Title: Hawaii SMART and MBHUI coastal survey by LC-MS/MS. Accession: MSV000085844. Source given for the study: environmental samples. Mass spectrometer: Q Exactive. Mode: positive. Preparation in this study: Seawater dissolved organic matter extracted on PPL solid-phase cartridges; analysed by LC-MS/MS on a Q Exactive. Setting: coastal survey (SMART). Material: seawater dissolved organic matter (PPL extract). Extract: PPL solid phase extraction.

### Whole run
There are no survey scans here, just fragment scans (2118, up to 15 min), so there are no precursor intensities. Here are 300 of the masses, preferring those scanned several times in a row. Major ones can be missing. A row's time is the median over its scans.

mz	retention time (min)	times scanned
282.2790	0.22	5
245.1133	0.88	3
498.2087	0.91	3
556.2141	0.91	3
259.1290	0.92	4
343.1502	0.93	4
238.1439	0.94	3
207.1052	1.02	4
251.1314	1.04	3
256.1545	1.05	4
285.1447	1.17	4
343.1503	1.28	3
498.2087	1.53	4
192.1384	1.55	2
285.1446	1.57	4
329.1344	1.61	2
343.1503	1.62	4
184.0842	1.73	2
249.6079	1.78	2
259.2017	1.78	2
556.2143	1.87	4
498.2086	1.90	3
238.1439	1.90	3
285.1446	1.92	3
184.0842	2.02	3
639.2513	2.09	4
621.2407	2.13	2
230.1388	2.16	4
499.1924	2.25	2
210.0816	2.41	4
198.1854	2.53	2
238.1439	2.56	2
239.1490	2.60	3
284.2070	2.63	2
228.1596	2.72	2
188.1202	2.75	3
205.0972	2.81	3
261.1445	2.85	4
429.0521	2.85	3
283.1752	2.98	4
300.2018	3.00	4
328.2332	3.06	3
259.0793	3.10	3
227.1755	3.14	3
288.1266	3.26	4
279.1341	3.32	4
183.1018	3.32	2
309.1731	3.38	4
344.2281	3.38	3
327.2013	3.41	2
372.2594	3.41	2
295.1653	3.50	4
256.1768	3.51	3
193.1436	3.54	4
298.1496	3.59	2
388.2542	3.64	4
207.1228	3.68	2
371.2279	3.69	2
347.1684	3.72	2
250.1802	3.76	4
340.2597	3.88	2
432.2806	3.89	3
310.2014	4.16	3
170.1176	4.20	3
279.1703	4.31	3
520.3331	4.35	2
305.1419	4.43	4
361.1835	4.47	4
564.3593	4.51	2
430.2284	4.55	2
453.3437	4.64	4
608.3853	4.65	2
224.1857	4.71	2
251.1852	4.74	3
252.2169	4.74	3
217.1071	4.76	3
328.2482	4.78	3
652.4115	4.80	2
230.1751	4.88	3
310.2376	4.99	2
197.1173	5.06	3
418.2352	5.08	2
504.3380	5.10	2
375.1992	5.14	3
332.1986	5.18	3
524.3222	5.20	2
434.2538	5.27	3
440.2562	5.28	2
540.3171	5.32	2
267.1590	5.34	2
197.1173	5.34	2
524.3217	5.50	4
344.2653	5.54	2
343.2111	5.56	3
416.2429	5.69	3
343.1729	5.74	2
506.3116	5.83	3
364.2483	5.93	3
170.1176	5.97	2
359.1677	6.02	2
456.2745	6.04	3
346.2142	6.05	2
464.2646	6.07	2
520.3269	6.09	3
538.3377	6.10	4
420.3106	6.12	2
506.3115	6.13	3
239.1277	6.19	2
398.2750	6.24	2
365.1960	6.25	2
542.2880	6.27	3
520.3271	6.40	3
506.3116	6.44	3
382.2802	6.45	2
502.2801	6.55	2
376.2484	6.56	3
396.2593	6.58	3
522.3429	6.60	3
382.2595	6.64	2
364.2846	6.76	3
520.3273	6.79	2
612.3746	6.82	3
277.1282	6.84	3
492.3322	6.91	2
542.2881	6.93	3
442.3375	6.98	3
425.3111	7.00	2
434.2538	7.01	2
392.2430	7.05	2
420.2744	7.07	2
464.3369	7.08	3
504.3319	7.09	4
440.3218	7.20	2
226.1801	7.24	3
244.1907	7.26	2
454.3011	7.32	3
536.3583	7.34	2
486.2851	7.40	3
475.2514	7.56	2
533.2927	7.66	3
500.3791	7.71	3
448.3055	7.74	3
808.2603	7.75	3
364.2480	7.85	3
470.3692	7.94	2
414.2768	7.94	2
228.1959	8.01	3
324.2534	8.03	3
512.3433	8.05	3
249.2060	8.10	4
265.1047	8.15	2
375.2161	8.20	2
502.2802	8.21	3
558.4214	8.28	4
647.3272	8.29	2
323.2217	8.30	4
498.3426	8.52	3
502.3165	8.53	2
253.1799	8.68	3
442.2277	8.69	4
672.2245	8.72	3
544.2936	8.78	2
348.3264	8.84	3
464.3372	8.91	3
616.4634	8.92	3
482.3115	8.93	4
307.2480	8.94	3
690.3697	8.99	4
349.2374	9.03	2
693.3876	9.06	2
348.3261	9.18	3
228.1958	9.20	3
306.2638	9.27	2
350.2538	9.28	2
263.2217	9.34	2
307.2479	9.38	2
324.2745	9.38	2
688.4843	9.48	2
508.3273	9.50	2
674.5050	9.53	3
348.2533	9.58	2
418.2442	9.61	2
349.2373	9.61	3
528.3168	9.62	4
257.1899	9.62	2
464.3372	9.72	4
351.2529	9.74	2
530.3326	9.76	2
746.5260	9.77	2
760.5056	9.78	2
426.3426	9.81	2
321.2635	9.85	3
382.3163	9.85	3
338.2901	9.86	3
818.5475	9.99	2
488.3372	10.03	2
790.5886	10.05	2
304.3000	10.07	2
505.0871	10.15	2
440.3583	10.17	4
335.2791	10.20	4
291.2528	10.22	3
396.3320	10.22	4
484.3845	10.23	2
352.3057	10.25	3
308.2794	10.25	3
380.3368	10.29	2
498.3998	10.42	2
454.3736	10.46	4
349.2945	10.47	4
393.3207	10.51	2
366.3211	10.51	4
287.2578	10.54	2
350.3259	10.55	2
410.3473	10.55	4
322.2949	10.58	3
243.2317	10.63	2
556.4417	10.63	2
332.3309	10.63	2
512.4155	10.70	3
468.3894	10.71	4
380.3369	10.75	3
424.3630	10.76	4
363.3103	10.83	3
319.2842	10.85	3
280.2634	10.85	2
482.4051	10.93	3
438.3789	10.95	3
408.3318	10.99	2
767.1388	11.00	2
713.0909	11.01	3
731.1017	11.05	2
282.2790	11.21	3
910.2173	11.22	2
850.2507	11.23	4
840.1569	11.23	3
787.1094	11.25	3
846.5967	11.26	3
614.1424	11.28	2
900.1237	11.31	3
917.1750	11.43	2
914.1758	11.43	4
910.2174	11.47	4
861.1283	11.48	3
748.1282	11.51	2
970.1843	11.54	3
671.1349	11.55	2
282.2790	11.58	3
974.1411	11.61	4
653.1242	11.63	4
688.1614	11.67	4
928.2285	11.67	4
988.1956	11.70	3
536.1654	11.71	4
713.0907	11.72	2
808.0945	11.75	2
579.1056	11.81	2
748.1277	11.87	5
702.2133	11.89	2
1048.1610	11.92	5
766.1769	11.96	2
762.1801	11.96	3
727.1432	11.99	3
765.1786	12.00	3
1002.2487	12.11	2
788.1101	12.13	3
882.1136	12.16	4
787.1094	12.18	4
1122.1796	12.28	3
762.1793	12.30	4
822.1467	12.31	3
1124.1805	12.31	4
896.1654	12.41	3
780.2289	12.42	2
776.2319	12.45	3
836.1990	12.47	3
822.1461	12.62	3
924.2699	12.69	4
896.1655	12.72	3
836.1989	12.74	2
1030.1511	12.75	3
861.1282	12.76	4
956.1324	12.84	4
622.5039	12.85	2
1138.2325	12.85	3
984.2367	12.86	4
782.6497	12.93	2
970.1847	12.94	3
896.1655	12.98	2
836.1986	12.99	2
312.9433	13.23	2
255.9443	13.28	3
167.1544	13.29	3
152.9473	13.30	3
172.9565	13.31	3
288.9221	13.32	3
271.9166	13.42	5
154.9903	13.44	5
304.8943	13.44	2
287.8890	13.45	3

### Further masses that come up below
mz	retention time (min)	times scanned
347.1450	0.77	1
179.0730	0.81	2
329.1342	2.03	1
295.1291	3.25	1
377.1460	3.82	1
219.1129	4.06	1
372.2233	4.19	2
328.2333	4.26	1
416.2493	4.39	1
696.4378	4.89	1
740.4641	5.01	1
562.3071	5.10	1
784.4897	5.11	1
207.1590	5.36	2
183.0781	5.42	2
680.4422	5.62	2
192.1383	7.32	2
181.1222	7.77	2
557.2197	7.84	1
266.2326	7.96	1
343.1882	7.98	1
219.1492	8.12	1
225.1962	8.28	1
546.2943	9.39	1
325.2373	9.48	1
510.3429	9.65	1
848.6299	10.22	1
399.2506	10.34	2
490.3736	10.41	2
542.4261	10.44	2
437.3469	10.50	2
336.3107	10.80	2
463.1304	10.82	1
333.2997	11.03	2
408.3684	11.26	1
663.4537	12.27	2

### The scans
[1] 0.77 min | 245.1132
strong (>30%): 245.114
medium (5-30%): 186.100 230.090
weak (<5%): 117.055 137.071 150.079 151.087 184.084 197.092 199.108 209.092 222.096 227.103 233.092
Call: [M+H]+ of C10H16N2O5, probably Palythine, COC1=C(NCC(=O)O)CC(O)(CO)CC1=N.
Candidates for C10H16N2O5 [M+H]+, with the chance of each: Palythine, COC1=C(NCC(=O)O)CC(O)(CO)CC1=N 79%; something else 21%
Peak formulas, by exact mass: 117.055 C5H9O3+; 137.071 C7H9N2O+; 151.087 C8H11N2O+; 197.092 C9H13N2O3+; 199.108 C9H15N2O3+; 209.092 C10H13N2O3+; 227.103 C10H15N2O4+; 230.090 C9H14N2O5+•; 245.114 C10H17N2O5+ precursor

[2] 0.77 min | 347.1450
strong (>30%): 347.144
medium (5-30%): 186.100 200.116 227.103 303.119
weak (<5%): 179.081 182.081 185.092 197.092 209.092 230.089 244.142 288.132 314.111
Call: Tentative: Porphyra-334 (C14H22N2O8, [M+H]+), COC1=C(NC(C(=O)O)C(C)O)CC(O)(CO)CC1=NCC(=O)O, or a close isomer.
Peak formulas, by exact mass: 182.081 C9H12NO3+; 185.092 C8H13N2O3+; 197.092 C9H13N2O3+; 209.092 C10H13N2O3+; 227.103 C10H15N2O4+; 230.089 C6H16NO8+; 288.132 C12H20N2O6+•; 303.119 C12H19N2O7+; 347.144 C14H23N2O8+ precursor

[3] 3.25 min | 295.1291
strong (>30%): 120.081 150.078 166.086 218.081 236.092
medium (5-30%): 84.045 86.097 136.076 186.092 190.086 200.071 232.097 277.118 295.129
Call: [M+H]+ of C14H18N2O5, probably Glutamylphenylalanine, NC(CCC(=O)NC(Cc1ccccc1)C(=O)O)C(=O)O.
Candidates for C14H18N2O5 [M+H]+, with the chance of each: Glutamylphenylalanine, NC(CCC(=O)NC(Cc1ccccc1)C(=O)O)C(=O)O 74%; something else 26%
Peak formulas, by exact mass: 84.045 C4H6NO+; 86.097 C5H12N+; 120.081 C8H10N+ phenylalanine immonium; 136.076 C8H10NO+; 166.086 C9H12NO2+ from *NC(Cc1ccccc1)C(=O)O; 186.092 C12H12NO+; 190.086 C11H12NO2+; 200.071 C12H10NO2+; 218.081 C12H12NO3+; 232.097 C13H14NO3+; 236.092 C12H14NO4+; 277.118 C14H17N2O4+; 295.129 C14H19N2O5+ precursor

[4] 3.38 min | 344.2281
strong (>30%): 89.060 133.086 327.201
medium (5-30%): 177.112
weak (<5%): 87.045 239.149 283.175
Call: C14H30O8, seen as [M+NH4]+; assigned to heptaethylene glycol, OCCOCCOCCOCCOCCOCCOCCO. Class: Organooxygen compounds.
Candidates for C14H30O8 [M+NH4]+, with the chance of each: heptaethylene glycol, OCCOCCOCCOCCOCCOCCOCCO 96%; something else 4%
Peak formulas, by exact mass: 89.060 C4H9O2+ from *CCOCCO; 133.086 C6H13O3+ from *CCOCCOCCO; 177.112 C8H17O4+ from *CCOCCOCCOCCO; 327.201 C14H31O8+

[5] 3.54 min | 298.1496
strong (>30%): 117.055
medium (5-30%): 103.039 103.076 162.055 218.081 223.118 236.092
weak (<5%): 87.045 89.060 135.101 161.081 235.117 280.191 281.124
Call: [M+NH4]+ of C11H20O8; best candidate, uncertain: COC(=O)COCCOCCOCCOCC(=O)O.
Candidates for C11H20O8 [M+NH4]+, with the chance of each: COC(=O)COCCOCCOCCOCC(=O)O 56%; something else 44%
Peak formulas, by exact mass: 87.045 C4H7O2+; 89.060 C4H9O2+; 103.039 C4H7O3+; 103.076 C5H11O2+; 117.055 C5H9O3+; 161.081 C7H13O4+; 162.055 C9H8NO2+; 223.118 C9H19O6+

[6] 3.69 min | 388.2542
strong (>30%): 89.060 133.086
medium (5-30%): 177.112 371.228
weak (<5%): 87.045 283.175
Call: C16H34O9, seen as [M+NH4]+; assigned to Octaethylene glycol, OCCOCCOCCOCCOCCOCCOCCOCCO.
Candidates for C16H34O9 [M+NH4]+, with the chance of each: Octaethylene glycol, OCCOCCOCCOCCOCCOCCOCCOCCO 91%; something else 9%
Peak formulas, by exact mass: 87.045 C4H7O2+; 89.060 C4H9O2+ from *CCOCCO; 133.086 C6H13O3+ from *CCOCCOCCO; 177.112 C8H17O4+ from *CCOCCOCCOCCO; 371.228 C16H35O9+

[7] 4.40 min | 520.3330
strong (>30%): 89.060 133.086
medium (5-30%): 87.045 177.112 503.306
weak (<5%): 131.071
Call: Neutral formula C22H46O12 ([M+NH4]+); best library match undecaethylene glycol, SMILES C(O)COCCOCCOCCOCCOCCOCCOCCOCCOCCOCCO.
Peak formulas, by exact mass: 87.045 C4H7O2+; 89.060 C4H9O2+ from *CCOCCO; 131.071 C6H11O3+; 133.086 C6H13O3+ from *CCOCCOCCO; 177.112 C8H17O4+ from *CCOCCOCCOCCO; 503.306 C22H47O12+

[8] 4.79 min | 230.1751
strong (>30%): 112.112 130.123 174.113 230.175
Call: [M+H]+ of C12H23NO3, probably Icaridin, CCC(C)OC(=O)N1CCCCC1CCO. Class: Piperidines.
Candidates for C12H23NO3 [M+H]+, with the chance of each: Icaridin, CCC(C)OC(=O)N1CCCCC1CCO 81%; something else 19%
Peak formulas, by exact mass: 112.112 C7H14N+; 130.123 C7H16NO+ from *N1CCCCC1CCO; 174.113 C8H16NO3+ from *OC(=O)N1CCCCC1CCO; 230.175 C12H24NO3+ precursor

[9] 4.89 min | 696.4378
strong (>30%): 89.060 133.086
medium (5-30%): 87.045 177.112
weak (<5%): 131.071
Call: [M+NH4]+ of C30H62O16, probably HO-PEG15-OH, OCCOCCOCCOCCOCCOCCOCCOCCOCCOCCOCCOCCOCCOCCOCCO. Class: Organooxygen compounds.
Candidates for C30H62O16 [M+NH4]+, with the chance of each: HO-PEG15-OH, OCCOCCOCCOCCOCCOCCOCCOCCOCCOCCOCCOCCOCCOCCOCCO 89%; something else 11%
Peak formulas, by exact mass: 87.045 C4H7O2+; 89.060 C4H9O2+ from *CCOCCO; 131.071 C6H11O3+; 133.086 C6H13O3+ from *CCOCCOCCO; 177.112 C8H17O4+ from *CCOCCOCCOCCO

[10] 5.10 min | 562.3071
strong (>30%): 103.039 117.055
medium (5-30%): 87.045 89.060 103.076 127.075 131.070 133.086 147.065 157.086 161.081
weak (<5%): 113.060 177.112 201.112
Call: [M+NH4]+ of C23H44O14; best candidate, uncertain: COC(=O)COCCOCCOCCOCCOCCOCCOCCOCCOCCOCC(=O)O.
Candidates for C23H44O14 [M+NH4]+, with the chance of each: COC(=O)COCCOCCOCCOCCOCCOCCOCCOCCOCCOCC(=O)O 60%; something else 40%
Peak formulas, by exact mass: 87.045 C4H7O2+; 89.060 C4H9O2+; 103.039 C4H7O3+; 103.076 C5H11O2+; 117.055 C5H9O3+; 127.075 C7H11O2+; 131.070 C6H11O3+; 133.086 C6H13O3+; 147.065 C6H11O4+; 157.086 C8H13O3+; 161.081 C7H13O4+

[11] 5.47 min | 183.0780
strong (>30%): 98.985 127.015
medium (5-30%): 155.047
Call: C6H15O4P, seen as [M+H]+; assigned to Triethyl phosphate, CCOP(=O)(OCC)OCC.
Candidates for C6H15O4P [M+H]+, with the chance of each: Triethyl phosphate, CCOP(=O)(OCC)OCC 98%; something else 2%
Peak formulas, by exact mass: 98.985 H4O4P+; 127.015 C2H8O4P+; 155.047 C4H12O4P+

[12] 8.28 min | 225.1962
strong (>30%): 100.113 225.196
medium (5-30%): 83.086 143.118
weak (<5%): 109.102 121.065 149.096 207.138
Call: C13H24N2O, seen as [M+H]+; assigned to Dicyclohexylurea, O=C(NC1CCCCC1)NC1CCCCC1.
Candidates for C13H24N2O [M+H]+, with the chance of each: Dicyclohexylurea, O=C(NC1CCCCC1)NC1CCCCC1 95%; something else 5%
Peak formulas, by exact mass: 83.086 C6H11+ from *C1CCCCC1; 100.113 C6H14N+ from *NC1CCCCC1; 121.065 C8H9O+; 143.118 C7H15N2O+ from *NC(=O)NC1CCCCC1; 225.196 C13H25N2O+ precursor

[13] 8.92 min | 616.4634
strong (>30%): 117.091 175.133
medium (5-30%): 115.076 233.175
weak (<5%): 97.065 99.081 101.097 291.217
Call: [M+NH4]+ of C30H62O11: PPG (10), CC(O)COC(C)COC(C)COC(C)COC(C)COC(C)COC(C)COC(C)COC(C)COC(C)CO, or an isomer much like it.
Candidates for C30H62O11 [M+NH4]+, with the chance of each: PPG (10), CC(O)COC(C)COC(C)COC(C)COC(C)COC(C)COC(C)COC(C)COC(C)COC(C)CO 48%; CC(O)COC(C)COC(C)COC(C)COC(C)COCC(C)OCC(C)OCC(C)OCC(C)OCC(C)O 10%; something else 42%
Peak formulas, by exact mass: 99.081 C6H11O+; 101.097 C6H13O+; 115.076 C6H11O2+; 117.091 C6H13O2+; 175.133 C9H19O3+; 233.175 C12H25O4+

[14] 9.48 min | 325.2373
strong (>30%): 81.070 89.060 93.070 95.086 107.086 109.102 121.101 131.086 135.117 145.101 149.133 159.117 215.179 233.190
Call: Probably MG 16:3, C19H32O4, as [M+H]+.
Peak formulas, by exact mass: 81.070 C6H9+; 93.070 C7H9+; 95.086 C7H11+; 107.086 C8H11+; 109.102 C8H13+; 121.101 C9H13+; 131.086 C10H11+; 135.117 C10H15+; 145.101 C11H13+; 149.133 C11H17+; 159.117 C12H15+; 215.179 C16H23+; 233.190 C16H25O+

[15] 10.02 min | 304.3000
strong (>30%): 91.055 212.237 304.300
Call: [M]+ of C21H38N: Benzododecinium, CCCCCCCCCCCC[N+](C)(C)Cc1ccccc1, or an isomer much like it.
Peak formulas, by exact mass: 91.055 C7H7+; 212.237 C14H30N+; 304.300 C21H38N+ precursor

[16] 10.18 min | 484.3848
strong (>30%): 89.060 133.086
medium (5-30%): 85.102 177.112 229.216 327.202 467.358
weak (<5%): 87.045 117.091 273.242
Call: [M+NH4]+ of C24H50O8; a weak lead is CCCCCCCCCCOCCOCCOCCOCCOCCOCCOCCO or something close to it. Class: Organooxygen compounds.
Peak formulas, by exact mass: 85.102 C6H13+; 89.060 C4H9O2+; 117.091 C6H13O2+; 133.086 C6H13O3+; 177.112 C8H17O4+; 229.216 C14H29O2+; 327.202 C14H31O8+; 467.358 C24H51O8+

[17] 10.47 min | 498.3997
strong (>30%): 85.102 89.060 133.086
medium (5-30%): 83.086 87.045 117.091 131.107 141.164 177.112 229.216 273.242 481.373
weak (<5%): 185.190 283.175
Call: [M+NH4]+ of C25H52O8; a weak lead is CCCCCCCCCCCOCCOCCOCCOCCOCCOCCOCCO or something close to it.
Peak formulas, by exact mass: 83.086 C6H11+; 85.102 C6H13+; 87.045 C4H7O2+; 89.060 C4H9O2+; 117.091 C6H13O2+; 131.107 C7H15O2+; 133.086 C6H13O3+; 141.164 C10H21+; 177.112 C8H17O4+; 185.190 C12H25O+; 229.216 C14H29O2+; 273.242 C16H33O3+; 283.175 C12H27O7+; 481.373 C25H53O8+

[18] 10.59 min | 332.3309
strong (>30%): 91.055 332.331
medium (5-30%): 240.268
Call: [M]+ of C23H42N: Benzyl-dimethyl-tetradecylammonium, CCCCCCCCCCCCCC[N+](C)(C)Cc1ccccc1, or an isomer much like it. Class: Benzene and substituted derivatives.
Peak formulas, by exact mass: 91.055 C7H7+; 240.268 C16H34N+; 332.331 C23H42N+ precursor

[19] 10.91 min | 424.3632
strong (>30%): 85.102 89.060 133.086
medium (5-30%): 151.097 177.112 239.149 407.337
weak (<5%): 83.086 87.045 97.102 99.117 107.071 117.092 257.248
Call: Likely Laureth-5, CCCCCCCCCCCCOCCOCCOCCOCCOCCO or a close isomer (C22H46O6, [M+NH4]+). Class: Organooxygen compounds.
Peak formulas, by exact mass: 83.086 C6H11+; 85.102 C6H13+; 97.102 C7H13+; 99.117 C7H15+; 151.097 C6H15O4+; 239.149 C10H23O6+; 407.337 C22H47O6+

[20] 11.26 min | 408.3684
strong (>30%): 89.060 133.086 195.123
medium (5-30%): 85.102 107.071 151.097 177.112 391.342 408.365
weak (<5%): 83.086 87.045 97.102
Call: [M+NH4]+ of C22H46O5; a weak lead is 2-[2-[2-(2-tetradecoxyethoxy)ethoxy]ethoxy]ethanol, CCCCCCCCCCCCCCOCCOCCOCCOCCO or something close to it. Class: Organooxygen compounds.
Peak formulas, by exact mass: 85.102 C6H13+; 97.102 C7H13+; 107.071 C4H11O3+; 151.097 C6H15O4+; 195.123 C8H19O5+; 391.342 C22H47O5+; 408.365 C22H50NO5+ precursor

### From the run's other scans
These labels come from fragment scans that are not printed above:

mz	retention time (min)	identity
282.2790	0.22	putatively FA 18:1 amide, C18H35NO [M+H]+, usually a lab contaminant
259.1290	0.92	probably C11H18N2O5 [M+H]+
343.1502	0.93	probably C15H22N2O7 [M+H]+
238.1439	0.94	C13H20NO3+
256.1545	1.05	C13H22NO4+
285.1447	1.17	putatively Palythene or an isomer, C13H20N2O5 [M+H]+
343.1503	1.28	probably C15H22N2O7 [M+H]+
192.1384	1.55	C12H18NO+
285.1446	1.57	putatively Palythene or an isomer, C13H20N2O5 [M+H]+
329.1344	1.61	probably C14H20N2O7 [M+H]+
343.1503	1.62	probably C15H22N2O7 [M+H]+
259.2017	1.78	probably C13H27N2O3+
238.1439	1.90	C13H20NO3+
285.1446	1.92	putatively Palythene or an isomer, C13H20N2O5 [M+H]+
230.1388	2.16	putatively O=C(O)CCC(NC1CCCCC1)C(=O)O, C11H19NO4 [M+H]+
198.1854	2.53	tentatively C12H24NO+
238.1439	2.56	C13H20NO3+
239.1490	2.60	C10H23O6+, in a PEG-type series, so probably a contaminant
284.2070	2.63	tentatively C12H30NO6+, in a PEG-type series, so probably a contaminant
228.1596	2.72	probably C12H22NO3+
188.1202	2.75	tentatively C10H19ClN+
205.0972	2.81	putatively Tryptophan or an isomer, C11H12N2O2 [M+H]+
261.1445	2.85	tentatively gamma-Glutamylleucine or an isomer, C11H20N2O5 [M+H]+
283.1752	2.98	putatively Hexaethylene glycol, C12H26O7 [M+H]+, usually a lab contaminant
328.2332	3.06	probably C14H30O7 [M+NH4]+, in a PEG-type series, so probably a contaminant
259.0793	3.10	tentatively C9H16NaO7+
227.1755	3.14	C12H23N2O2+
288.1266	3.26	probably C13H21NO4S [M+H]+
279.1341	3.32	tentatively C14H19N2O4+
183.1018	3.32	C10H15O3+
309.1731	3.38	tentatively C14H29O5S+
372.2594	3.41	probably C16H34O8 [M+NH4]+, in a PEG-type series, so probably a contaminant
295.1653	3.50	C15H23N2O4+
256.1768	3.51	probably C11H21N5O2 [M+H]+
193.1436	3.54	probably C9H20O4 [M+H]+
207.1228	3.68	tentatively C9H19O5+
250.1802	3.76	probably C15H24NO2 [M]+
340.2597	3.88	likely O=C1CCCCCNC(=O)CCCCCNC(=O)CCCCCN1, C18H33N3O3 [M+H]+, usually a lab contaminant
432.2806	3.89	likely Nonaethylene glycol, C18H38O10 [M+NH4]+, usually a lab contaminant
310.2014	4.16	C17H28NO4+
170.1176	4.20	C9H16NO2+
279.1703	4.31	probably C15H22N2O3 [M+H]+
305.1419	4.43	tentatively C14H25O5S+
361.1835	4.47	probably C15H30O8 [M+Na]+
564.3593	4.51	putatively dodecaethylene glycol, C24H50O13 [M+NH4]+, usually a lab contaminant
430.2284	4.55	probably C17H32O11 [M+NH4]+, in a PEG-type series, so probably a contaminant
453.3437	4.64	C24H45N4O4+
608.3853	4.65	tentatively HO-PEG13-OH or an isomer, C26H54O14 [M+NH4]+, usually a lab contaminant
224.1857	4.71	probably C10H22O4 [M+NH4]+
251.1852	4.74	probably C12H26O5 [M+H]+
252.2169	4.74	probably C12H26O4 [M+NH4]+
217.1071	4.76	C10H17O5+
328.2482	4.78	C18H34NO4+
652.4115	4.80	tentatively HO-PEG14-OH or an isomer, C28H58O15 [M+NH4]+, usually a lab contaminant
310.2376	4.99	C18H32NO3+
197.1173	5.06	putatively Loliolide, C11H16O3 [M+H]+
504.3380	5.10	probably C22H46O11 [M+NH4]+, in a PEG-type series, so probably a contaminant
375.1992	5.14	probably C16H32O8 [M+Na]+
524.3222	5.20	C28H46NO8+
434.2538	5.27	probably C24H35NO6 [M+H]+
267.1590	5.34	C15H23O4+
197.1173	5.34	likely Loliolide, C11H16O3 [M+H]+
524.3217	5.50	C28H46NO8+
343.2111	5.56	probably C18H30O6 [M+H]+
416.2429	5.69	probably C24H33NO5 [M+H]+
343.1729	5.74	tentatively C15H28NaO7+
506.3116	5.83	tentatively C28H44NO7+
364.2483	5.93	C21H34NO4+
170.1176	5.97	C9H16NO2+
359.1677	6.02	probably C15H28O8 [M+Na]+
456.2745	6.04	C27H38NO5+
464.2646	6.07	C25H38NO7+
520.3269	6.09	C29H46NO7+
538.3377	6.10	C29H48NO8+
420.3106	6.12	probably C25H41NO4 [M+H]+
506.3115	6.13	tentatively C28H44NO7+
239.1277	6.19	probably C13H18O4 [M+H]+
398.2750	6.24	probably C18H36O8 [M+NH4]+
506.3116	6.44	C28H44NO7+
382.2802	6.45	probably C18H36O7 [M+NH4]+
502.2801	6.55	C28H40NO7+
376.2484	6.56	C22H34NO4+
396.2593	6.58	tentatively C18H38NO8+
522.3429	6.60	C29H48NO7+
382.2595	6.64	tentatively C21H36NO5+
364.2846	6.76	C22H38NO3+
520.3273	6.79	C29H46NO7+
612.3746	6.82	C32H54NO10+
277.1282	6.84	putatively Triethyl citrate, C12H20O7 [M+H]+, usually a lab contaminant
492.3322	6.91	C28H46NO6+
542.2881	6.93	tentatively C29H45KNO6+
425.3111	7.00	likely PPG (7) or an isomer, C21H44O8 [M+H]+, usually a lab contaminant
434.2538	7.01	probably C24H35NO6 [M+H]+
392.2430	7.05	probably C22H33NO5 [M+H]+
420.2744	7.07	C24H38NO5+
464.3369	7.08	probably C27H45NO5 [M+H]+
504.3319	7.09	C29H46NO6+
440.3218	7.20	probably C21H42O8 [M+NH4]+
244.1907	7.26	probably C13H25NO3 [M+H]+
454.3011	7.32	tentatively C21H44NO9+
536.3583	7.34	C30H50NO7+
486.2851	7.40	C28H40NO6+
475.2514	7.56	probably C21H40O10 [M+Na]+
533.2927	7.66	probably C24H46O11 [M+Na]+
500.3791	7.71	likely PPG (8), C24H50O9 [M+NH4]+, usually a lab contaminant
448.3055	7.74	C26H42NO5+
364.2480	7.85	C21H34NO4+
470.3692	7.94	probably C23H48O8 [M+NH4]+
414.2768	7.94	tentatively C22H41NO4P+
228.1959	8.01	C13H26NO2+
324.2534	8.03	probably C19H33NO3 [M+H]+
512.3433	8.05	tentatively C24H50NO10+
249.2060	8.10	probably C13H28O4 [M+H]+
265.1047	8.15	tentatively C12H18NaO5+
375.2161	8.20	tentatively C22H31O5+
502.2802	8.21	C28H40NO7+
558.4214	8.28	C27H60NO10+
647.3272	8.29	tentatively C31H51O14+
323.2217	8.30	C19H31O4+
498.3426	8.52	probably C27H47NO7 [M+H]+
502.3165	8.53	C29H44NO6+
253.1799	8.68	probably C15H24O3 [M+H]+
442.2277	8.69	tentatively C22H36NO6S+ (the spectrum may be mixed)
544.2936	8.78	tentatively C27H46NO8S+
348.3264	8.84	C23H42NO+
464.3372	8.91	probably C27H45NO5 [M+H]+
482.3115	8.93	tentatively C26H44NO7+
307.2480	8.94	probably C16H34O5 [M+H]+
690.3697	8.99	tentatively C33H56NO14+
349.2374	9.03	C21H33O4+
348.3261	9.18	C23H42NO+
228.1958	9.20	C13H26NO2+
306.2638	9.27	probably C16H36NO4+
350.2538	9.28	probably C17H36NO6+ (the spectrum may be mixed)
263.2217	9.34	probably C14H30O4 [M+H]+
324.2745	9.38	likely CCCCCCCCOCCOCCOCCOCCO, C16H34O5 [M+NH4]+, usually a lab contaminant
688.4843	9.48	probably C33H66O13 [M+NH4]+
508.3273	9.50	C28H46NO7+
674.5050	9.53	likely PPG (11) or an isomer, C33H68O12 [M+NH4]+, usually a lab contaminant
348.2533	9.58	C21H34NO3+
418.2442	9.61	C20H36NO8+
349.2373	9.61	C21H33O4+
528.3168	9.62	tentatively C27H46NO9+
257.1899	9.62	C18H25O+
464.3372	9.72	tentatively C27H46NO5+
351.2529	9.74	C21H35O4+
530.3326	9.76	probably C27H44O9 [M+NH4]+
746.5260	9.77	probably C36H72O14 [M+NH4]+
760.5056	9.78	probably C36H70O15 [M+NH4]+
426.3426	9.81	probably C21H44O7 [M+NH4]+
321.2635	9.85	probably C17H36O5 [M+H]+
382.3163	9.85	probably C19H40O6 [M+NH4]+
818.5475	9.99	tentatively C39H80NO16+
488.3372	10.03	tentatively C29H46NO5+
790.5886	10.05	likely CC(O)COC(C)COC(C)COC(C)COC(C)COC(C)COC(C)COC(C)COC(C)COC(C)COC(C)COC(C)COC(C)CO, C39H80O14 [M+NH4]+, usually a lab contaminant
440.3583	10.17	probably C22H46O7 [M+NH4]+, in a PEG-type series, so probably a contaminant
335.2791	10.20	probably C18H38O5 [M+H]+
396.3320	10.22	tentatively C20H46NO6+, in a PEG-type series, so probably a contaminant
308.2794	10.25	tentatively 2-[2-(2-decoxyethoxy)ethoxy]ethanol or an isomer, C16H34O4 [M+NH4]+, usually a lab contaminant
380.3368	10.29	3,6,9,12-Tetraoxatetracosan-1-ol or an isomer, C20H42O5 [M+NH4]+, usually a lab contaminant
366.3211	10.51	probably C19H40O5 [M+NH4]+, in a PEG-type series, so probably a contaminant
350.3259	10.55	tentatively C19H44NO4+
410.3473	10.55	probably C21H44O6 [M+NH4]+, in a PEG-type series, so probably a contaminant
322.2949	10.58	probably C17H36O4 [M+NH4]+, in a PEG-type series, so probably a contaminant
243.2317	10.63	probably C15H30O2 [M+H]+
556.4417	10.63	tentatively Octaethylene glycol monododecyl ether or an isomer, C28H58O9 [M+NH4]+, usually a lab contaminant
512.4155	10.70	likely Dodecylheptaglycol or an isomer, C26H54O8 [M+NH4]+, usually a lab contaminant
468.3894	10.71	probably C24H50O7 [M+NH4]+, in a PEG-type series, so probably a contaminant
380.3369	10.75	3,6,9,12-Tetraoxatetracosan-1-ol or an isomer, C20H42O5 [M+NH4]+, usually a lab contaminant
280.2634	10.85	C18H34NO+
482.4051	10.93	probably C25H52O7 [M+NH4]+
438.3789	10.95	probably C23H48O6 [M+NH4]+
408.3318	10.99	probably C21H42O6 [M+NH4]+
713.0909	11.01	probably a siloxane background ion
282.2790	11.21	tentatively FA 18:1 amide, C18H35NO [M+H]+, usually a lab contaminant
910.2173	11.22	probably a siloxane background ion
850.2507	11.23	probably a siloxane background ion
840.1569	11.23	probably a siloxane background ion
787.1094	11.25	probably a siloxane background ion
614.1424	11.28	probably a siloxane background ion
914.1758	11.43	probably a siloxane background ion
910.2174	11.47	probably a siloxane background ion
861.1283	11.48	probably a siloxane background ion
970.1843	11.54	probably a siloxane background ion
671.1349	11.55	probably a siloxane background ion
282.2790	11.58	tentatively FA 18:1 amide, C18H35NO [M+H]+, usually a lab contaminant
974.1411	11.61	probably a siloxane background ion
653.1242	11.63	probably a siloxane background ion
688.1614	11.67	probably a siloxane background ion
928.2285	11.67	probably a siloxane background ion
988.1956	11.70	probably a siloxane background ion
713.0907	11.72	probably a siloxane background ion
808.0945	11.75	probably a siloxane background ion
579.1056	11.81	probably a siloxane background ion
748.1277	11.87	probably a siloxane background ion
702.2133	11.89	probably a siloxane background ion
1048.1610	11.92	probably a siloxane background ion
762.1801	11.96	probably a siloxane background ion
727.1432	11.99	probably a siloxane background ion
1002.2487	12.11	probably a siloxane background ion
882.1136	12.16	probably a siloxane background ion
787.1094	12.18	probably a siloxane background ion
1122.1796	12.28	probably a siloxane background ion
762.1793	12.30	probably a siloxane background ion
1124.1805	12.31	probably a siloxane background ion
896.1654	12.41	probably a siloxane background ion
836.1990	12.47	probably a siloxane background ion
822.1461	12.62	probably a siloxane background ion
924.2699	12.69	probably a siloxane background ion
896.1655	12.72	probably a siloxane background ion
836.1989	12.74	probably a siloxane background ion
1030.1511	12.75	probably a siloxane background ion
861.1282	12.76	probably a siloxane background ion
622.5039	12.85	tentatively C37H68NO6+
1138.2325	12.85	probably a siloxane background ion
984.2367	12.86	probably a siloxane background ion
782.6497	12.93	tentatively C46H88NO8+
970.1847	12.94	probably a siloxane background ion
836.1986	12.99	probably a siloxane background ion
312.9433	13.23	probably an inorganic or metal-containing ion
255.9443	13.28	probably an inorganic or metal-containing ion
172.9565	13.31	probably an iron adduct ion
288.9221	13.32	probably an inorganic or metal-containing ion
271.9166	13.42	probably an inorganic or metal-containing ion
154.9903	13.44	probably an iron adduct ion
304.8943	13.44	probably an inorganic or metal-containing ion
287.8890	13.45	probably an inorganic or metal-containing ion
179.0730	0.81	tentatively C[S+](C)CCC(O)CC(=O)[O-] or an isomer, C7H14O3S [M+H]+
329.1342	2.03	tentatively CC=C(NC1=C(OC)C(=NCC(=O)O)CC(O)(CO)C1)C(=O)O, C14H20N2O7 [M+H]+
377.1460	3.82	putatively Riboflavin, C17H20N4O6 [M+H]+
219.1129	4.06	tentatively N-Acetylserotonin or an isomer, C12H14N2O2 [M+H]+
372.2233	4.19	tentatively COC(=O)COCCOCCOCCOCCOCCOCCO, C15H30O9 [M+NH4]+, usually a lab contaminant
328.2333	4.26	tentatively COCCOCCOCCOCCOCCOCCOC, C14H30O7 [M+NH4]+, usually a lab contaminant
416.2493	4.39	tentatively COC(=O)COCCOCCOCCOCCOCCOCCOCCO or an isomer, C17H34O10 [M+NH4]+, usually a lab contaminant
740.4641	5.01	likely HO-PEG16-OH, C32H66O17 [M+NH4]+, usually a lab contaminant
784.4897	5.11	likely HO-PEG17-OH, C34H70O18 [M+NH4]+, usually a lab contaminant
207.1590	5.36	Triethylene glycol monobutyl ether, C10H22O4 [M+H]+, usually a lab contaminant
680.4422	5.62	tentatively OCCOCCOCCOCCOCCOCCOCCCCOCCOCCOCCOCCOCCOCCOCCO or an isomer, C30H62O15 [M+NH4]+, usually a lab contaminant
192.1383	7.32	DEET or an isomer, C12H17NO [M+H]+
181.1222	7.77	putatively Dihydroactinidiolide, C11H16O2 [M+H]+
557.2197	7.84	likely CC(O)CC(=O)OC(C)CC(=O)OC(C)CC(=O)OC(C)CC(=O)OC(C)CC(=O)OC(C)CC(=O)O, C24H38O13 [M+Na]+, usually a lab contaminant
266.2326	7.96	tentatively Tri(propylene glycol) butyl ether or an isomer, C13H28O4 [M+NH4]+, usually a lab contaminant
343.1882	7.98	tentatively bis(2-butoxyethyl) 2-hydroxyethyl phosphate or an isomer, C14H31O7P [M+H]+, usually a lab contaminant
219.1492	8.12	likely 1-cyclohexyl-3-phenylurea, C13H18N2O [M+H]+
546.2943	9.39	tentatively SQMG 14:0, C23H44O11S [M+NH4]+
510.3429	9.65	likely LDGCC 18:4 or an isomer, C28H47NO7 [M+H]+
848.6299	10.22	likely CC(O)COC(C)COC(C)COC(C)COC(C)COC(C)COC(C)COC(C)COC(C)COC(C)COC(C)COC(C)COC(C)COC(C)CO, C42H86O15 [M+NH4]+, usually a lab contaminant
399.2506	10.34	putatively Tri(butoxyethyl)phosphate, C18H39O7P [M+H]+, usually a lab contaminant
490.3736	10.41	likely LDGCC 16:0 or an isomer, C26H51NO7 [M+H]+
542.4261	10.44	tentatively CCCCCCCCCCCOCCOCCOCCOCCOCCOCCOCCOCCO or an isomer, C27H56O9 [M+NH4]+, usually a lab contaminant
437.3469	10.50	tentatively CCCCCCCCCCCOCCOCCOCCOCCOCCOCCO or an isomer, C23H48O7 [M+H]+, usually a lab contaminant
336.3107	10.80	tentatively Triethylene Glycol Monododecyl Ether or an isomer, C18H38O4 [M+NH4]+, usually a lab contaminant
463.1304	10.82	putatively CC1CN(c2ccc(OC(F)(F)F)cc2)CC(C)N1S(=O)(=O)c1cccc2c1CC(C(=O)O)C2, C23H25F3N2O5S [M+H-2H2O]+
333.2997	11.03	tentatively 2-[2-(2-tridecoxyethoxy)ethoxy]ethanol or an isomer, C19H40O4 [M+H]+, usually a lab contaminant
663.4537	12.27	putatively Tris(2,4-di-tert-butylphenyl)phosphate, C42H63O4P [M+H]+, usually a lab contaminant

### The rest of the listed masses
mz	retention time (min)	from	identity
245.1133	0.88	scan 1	likely Palythine, C10H16N2O5 [M+H]+
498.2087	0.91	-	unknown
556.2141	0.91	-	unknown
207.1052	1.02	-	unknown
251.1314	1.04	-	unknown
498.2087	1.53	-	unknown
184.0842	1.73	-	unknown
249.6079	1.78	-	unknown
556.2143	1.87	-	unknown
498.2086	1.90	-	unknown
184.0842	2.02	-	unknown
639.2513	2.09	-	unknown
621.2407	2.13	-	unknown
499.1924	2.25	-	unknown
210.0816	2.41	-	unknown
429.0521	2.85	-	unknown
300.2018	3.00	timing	probably [M+NH4]+ of the molecule that gives 283.1752 (putatively Hexaethylene glycol), usually a lab contaminant
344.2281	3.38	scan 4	heptaethylene glycol, C14H30O8 [M+NH4]+, usually a lab contaminant
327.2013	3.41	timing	probably [M+H]+ of the molecule that gives 344.2281 (heptaethylene glycol), usually a lab contaminant
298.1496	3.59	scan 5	tentatively COC(=O)COCCOCCOCCOCC(=O)O, C11H20O8 [M+NH4]+, usually a lab contaminant
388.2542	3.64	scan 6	Octaethylene glycol, C16H34O9 [M+NH4]+, usually a lab contaminant
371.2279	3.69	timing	probably [M+H]+ of the molecule that gives 388.2542 (Octaethylene glycol), usually a lab contaminant
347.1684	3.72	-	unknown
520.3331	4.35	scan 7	putatively undecaethylene glycol, C22H46O12 [M+NH4]+, usually a lab contaminant
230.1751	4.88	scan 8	likely Icaridin, C12H23NO3 [M+H]+
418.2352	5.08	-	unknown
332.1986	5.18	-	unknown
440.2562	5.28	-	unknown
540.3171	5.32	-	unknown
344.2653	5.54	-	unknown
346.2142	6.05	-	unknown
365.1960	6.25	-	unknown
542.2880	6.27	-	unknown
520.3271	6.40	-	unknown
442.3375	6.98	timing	probably [M+NH4]+ of the molecule that gives 425.3111 (likely PPG (7) or an isomer), usually a lab contaminant
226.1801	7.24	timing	probably [M+H-H2O]+ of the molecule that gives 244.1907 (C13H25NO3)
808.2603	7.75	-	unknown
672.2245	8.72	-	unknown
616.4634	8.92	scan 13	PPG (10) or an isomer, C30H62O11 [M+NH4]+, usually a lab contaminant
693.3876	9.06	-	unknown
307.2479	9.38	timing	probably [M+H]+ of the molecule that gives 324.2745 (likely CCCCCCCCOCCOCCOCCOCCO), usually a lab contaminant
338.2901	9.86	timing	probably [M+NH4]+ of the molecule that gives 321.2635 (C17H36O5)
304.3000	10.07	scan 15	Benzododecinium or an isomer, C21H38N [M]+, usually a lab contaminant
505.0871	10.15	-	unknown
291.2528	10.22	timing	probably [M+H]+ of the molecule that gives 308.2794 (tentatively 2-[2-(2-decoxyethoxy)ethoxy]ethanol or an isomer), usually a lab contaminant
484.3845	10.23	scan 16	tentatively CCCCCCCCCCOCCOCCOCCOCCOCCOCCOCCO or an isomer, C24H50O8 [M+NH4]+, usually a lab contaminant
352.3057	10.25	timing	probably [M+NH4]+ of the molecule that gives 335.2791 (C18H38O5)
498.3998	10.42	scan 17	tentatively CCCCCCCCCCCOCCOCCOCCOCCOCCOCCOCCO or an isomer, C25H52O8 [M+NH4]+, usually a lab contaminant
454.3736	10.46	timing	probably [M+NH4]+ of the molecule that gives 437.3469 (tentatively CCCCCCCCCCCOCCOCCOCCOCCOCCOCCO or an isomer), usually a lab contaminant
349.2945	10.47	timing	probably [M+H]+ of the molecule that gives 366.3211 (C19H40O5), in a PEG-type series, so probably a contaminant
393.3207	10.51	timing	probably [M+H]+ of the molecule that gives 410.3473 (C21H44O6), in a PEG-type series, so probably a contaminant
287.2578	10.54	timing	probably [M+H-H2O]+ of the molecule that gives 322.2949 (C17H36O4), in a PEG-type series, so probably a contaminant
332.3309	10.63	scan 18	Benzyl-dimethyl-tetradecylammonium or an isomer, C23H42N [M]+, usually a lab contaminant
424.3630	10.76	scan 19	likely Laureth-5 or an isomer, C22H46O6 [M+NH4]+, usually a lab contaminant
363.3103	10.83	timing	probably [M+H]+ of the molecule that gives 380.3369 (3,6,9,12-Tetraoxatetracosan-1-ol or an isomer), usually a lab contaminant
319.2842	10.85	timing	probably [M+H]+ of the molecule that gives 336.3107 (tentatively Triethylene Glycol Monododecyl Ether or an isomer), usually a lab contaminant
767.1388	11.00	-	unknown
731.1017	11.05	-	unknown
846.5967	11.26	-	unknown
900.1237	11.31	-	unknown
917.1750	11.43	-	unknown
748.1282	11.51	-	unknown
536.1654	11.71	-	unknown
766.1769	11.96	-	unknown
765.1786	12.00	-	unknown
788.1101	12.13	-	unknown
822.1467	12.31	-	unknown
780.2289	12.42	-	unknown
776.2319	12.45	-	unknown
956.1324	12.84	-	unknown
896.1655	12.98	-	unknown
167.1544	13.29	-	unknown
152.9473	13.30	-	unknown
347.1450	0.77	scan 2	tentatively Porphyra-334 or an isomer, C14H22N2O8 [M+H]+
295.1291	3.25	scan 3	likely Glutamylphenylalanine, C14H18N2O5 [M+H]+
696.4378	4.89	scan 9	likely HO-PEG15-OH, C30H62O16 [M+NH4]+, usually a lab contaminant
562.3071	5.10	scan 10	tentatively COC(=O)COCCOCCOCCOCCOCCOCCOCCOCCOCCOCC(=O)O, C23H44O14 [M+NH4]+, usually a lab contaminant
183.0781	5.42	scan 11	Triethyl phosphate, C6H15O4P [M+H]+, usually a lab contaminant
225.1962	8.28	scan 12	Dicyclohexylurea, C13H24N2O [M+H]+, usually a lab contaminant
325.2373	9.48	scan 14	likely MG 16:3, C19H32O4 [M+H]+
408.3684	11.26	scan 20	tentatively 2-[2-[2-(2-tetradecoxyethoxy)ethoxy]ethoxy]ethanol or an isomer, C22H46O5 [M+NH4]+, usually a lab contaminant

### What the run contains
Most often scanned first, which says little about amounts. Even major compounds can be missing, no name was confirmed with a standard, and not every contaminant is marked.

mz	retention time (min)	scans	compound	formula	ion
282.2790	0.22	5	putatively FA 18:1 amide, usually a lab contaminant	C18H35NO	[M+H]+
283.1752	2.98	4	putatively Hexaethylene glycol, usually a lab contaminant	C12H26O7	[M+H]+
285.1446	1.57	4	putatively Palythene or an isomer	C13H20N2O5	[M+H]+
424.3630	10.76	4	likely Laureth-5 or an isomer, usually a lab contaminant	C22H46O6	[M+NH4]+
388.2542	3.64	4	Octaethylene glycol, usually a lab contaminant	C16H34O9	[M+NH4]+
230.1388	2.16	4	putatively O=C(O)CCC(NC1CCCCC1)C(=O)O	C11H19NO4	[M+H]+
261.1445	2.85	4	tentatively gamma-Glutamylleucine or an isomer	C11H20N2O5	[M+H]+
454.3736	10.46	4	tentatively CCCCCCCCCCCOCCOCCOCCOCCOCCOCCO or an isomer, usually a lab contaminant	C23H48O7	probably [M+NH4]+
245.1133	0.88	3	likely Palythine	C10H16N2O5	[M+H]+
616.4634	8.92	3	PPG (10) or an isomer, usually a lab contaminant	C30H62O11	[M+NH4]+
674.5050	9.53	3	likely PPG (11) or an isomer, usually a lab contaminant	C33H68O12	[M+NH4]+
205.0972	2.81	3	putatively Tryptophan or an isomer	C11H12N2O2	[M+H]+
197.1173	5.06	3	putatively Loliolide	C11H16O3	[M+H]+
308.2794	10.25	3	tentatively 2-[2-(2-decoxyethoxy)ethoxy]ethanol or an isomer, usually a lab contaminant	C16H34O4	[M+NH4]+
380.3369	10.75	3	3,6,9,12-Tetraoxatetracosan-1-ol or an isomer, usually a lab contaminant	C20H42O5	[M+NH4]+
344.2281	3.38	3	heptaethylene glycol, usually a lab contaminant	C14H30O8	[M+NH4]+
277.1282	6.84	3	putatively Triethyl citrate, usually a lab contaminant	C12H20O7	[M+H]+
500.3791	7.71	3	likely PPG (8), usually a lab contaminant	C24H50O9	[M+NH4]+
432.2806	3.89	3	likely Nonaethylene glycol, usually a lab contaminant	C18H38O10	[M+NH4]+
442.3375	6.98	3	likely PPG (7) or an isomer, usually a lab contaminant	C21H44O8	probably [M+NH4]+
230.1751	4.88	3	likely Icaridin	C12H23NO3	[M+H]+
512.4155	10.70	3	likely Dodecylheptaglycol or an isomer, usually a lab contaminant	C26H54O8	[M+NH4]+
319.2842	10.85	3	tentatively Triethylene Glycol Monododecyl Ether or an isomer, usually a lab contaminant	C18H38O4	probably [M+H]+
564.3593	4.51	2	putatively dodecaethylene glycol, usually a lab contaminant	C24H50O13	[M+NH4]+
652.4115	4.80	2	tentatively HO-PEG14-OH or an isomer, usually a lab contaminant	C28H58O15	[M+NH4]+
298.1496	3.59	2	tentatively COC(=O)COCCOCCOCCOCC(=O)O, usually a lab contaminant	C11H20O8	[M+NH4]+
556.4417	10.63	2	tentatively Octaethylene glycol monododecyl ether or an isomer, usually a lab contaminant	C28H58O9	[M+NH4]+
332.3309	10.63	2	Benzyl-dimethyl-tetradecylammonium or an isomer, usually a lab contaminant	C23H42N	[M]+
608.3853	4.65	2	tentatively HO-PEG13-OH or an isomer, usually a lab contaminant	C26H54O14	[M+NH4]+
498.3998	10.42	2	tentatively CCCCCCCCCCCOCCOCCOCCOCCOCCOCCOCCO or an isomer, usually a lab contaminant	C25H52O8	[M+NH4]+
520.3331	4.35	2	putatively undecaethylene glycol, usually a lab contaminant	C22H46O12	[M+NH4]+
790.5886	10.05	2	likely CC(O)COC(C)COC(C)COC(C)COC(C)COC(C)COC(C)COC(C)COC(C)COC(C)COC(C)COC(C)COC(C)CO, usually a lab contaminant	C39H80O14	[M+NH4]+
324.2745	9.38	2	likely CCCCCCCCOCCOCCOCCOCCO, usually a lab contaminant	C16H34O5	[M+NH4]+
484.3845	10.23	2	tentatively CCCCCCCCCCOCCOCCOCCOCCOCCOCCOCCO or an isomer, usually a lab contaminant	C24H50O8	[M+NH4]+
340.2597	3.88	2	likely O=C1CCCCCNC(=O)CCCCCNC(=O)CCCCCN1, usually a lab contaminant	C18H33N3O3	[M+H]+
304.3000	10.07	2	Benzododecinium or an isomer, usually a lab contaminant	C21H38N	[M]+
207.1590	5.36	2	Triethylene glycol monobutyl ether, usually a lab contaminant	C10H22O4	[M+H]+
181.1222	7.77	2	putatively Dihydroactinidiolide	C11H16O2	[M+H]+
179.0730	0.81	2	tentatively C[S+](C)CCC(O)CC(=O)[O-] or an isomer	C7H14O3S	[M+H]+
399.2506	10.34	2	putatively Tri(butoxyethyl)phosphate, usually a lab contaminant	C18H39O7P	[M+H]+
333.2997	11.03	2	tentatively 2-[2-(2-tridecoxyethoxy)ethoxy]ethanol or an isomer, usually a lab contaminant	C19H40O4	[M+H]+
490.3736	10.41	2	likely LDGCC 16:0 or an isomer	C26H51NO7	[M+H]+
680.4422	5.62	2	tentatively OCCOCCOCCOCCOCCOCCOCCCCOCCOCCOCCOCCOCCOCCOCCO or an isomer, usually a lab contaminant	C30H62O15	[M+NH4]+
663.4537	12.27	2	putatively Tris(2,4-di-tert-butylphenyl)phosphate, usually a lab contaminant	C42H63O4P	[M+H]+
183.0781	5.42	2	Triethyl phosphate, usually a lab contaminant	C6H15O4P	[M+H]+
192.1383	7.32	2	DEET or an isomer	C12H17NO	[M+H]+
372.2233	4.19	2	tentatively COC(=O)COCCOCCOCCOCCOCCOCCO, usually a lab contaminant	C15H30O9	[M+NH4]+
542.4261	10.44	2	tentatively CCCCCCCCCCCOCCOCCOCCOCCOCCOCCOCCOCCO or an isomer, usually a lab contaminant	C27H56O9	[M+NH4]+
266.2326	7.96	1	tentatively Tri(propylene glycol) butyl ether or an isomer, usually a lab contaminant	C13H28O4	[M+NH4]+
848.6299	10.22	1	likely CC(O)COC(C)COC(C)COC(C)COC(C)COC(C)COC(C)COC(C)COC(C)COC(C)COC(C)COC(C)COC(C)COC(C)CO, usually a lab contaminant	C42H86O15	[M+NH4]+
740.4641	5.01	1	likely HO-PEG16-OH, usually a lab contaminant	C32H66O17	[M+NH4]+
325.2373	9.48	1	likely MG 16:3	C19H32O4	[M+H]+
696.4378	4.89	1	likely HO-PEG15-OH, usually a lab contaminant	C30H62O16	[M+NH4]+
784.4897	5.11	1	likely HO-PEG17-OH, usually a lab contaminant	C34H70O18	[M+NH4]+
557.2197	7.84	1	likely CC(O)CC(=O)OC(C)CC(=O)OC(C)CC(=O)OC(C)CC(=O)OC(C)CC(=O)OC(C)CC(=O)O, usually a lab contaminant	C24H38O13	[M+Na]+
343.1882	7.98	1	tentatively bis(2-butoxyethyl) 2-hydroxyethyl phosphate or an isomer, usually a lab contaminant	C14H31O7P	[M+H]+
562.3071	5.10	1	tentatively COC(=O)COCCOCCOCCOCCOCCOCCOCCOCCOCCOCC(=O)O, usually a lab contaminant	C23H44O14	[M+NH4]+
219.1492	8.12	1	likely 1-cyclohexyl-3-phenylurea	C13H18N2O	[M+H]+
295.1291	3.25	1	likely Glutamylphenylalanine	C14H18N2O5	[M+H]+
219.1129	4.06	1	tentatively N-Acetylserotonin or an isomer	C12H14N2O2	[M+H]+
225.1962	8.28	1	Dicyclohexylurea, usually a lab contaminant	C13H24N2O	[M+H]+
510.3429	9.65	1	likely LDGCC 18:4 or an isomer	C28H47NO7	[M+H]+
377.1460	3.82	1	putatively Riboflavin	C17H20N4O6	[M+H]+
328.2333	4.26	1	tentatively COCCOCCOCCOCCOCCOCCOC, usually a lab contaminant	C14H30O7	[M+NH4]+
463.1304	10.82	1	putatively CC1CN(c2ccc(OC(F)(F)F)cc2)CC(C)N1S(=O)(=O)c1cccc2c1CC(C(=O)O)C2	C23H25F3N2O5S	[M+H-2H2O]+
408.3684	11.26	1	tentatively 2-[2-[2-(2-tetradecoxyethoxy)ethoxy]ethoxy]ethanol or an isomer, usually a lab contaminant	C22H46O5	[M+NH4]+
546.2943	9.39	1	tentatively SQMG 14:0	C23H44O11S	[M+NH4]+
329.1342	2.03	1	tentatively CC=C(NC1=C(OC)C(=NCC(=O)O)CC(O)(CO)C1)C(=O)O	C14H20N2O7	[M+H]+
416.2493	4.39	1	tentatively COC(=O)COCCOCCOCCOCCOCCOCCOCCO or an isomer, usually a lab contaminant	C17H34O10	[M+NH4]+
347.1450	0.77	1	tentatively Porphyra-334 or an isomer	C14H22N2O8	[M+H]+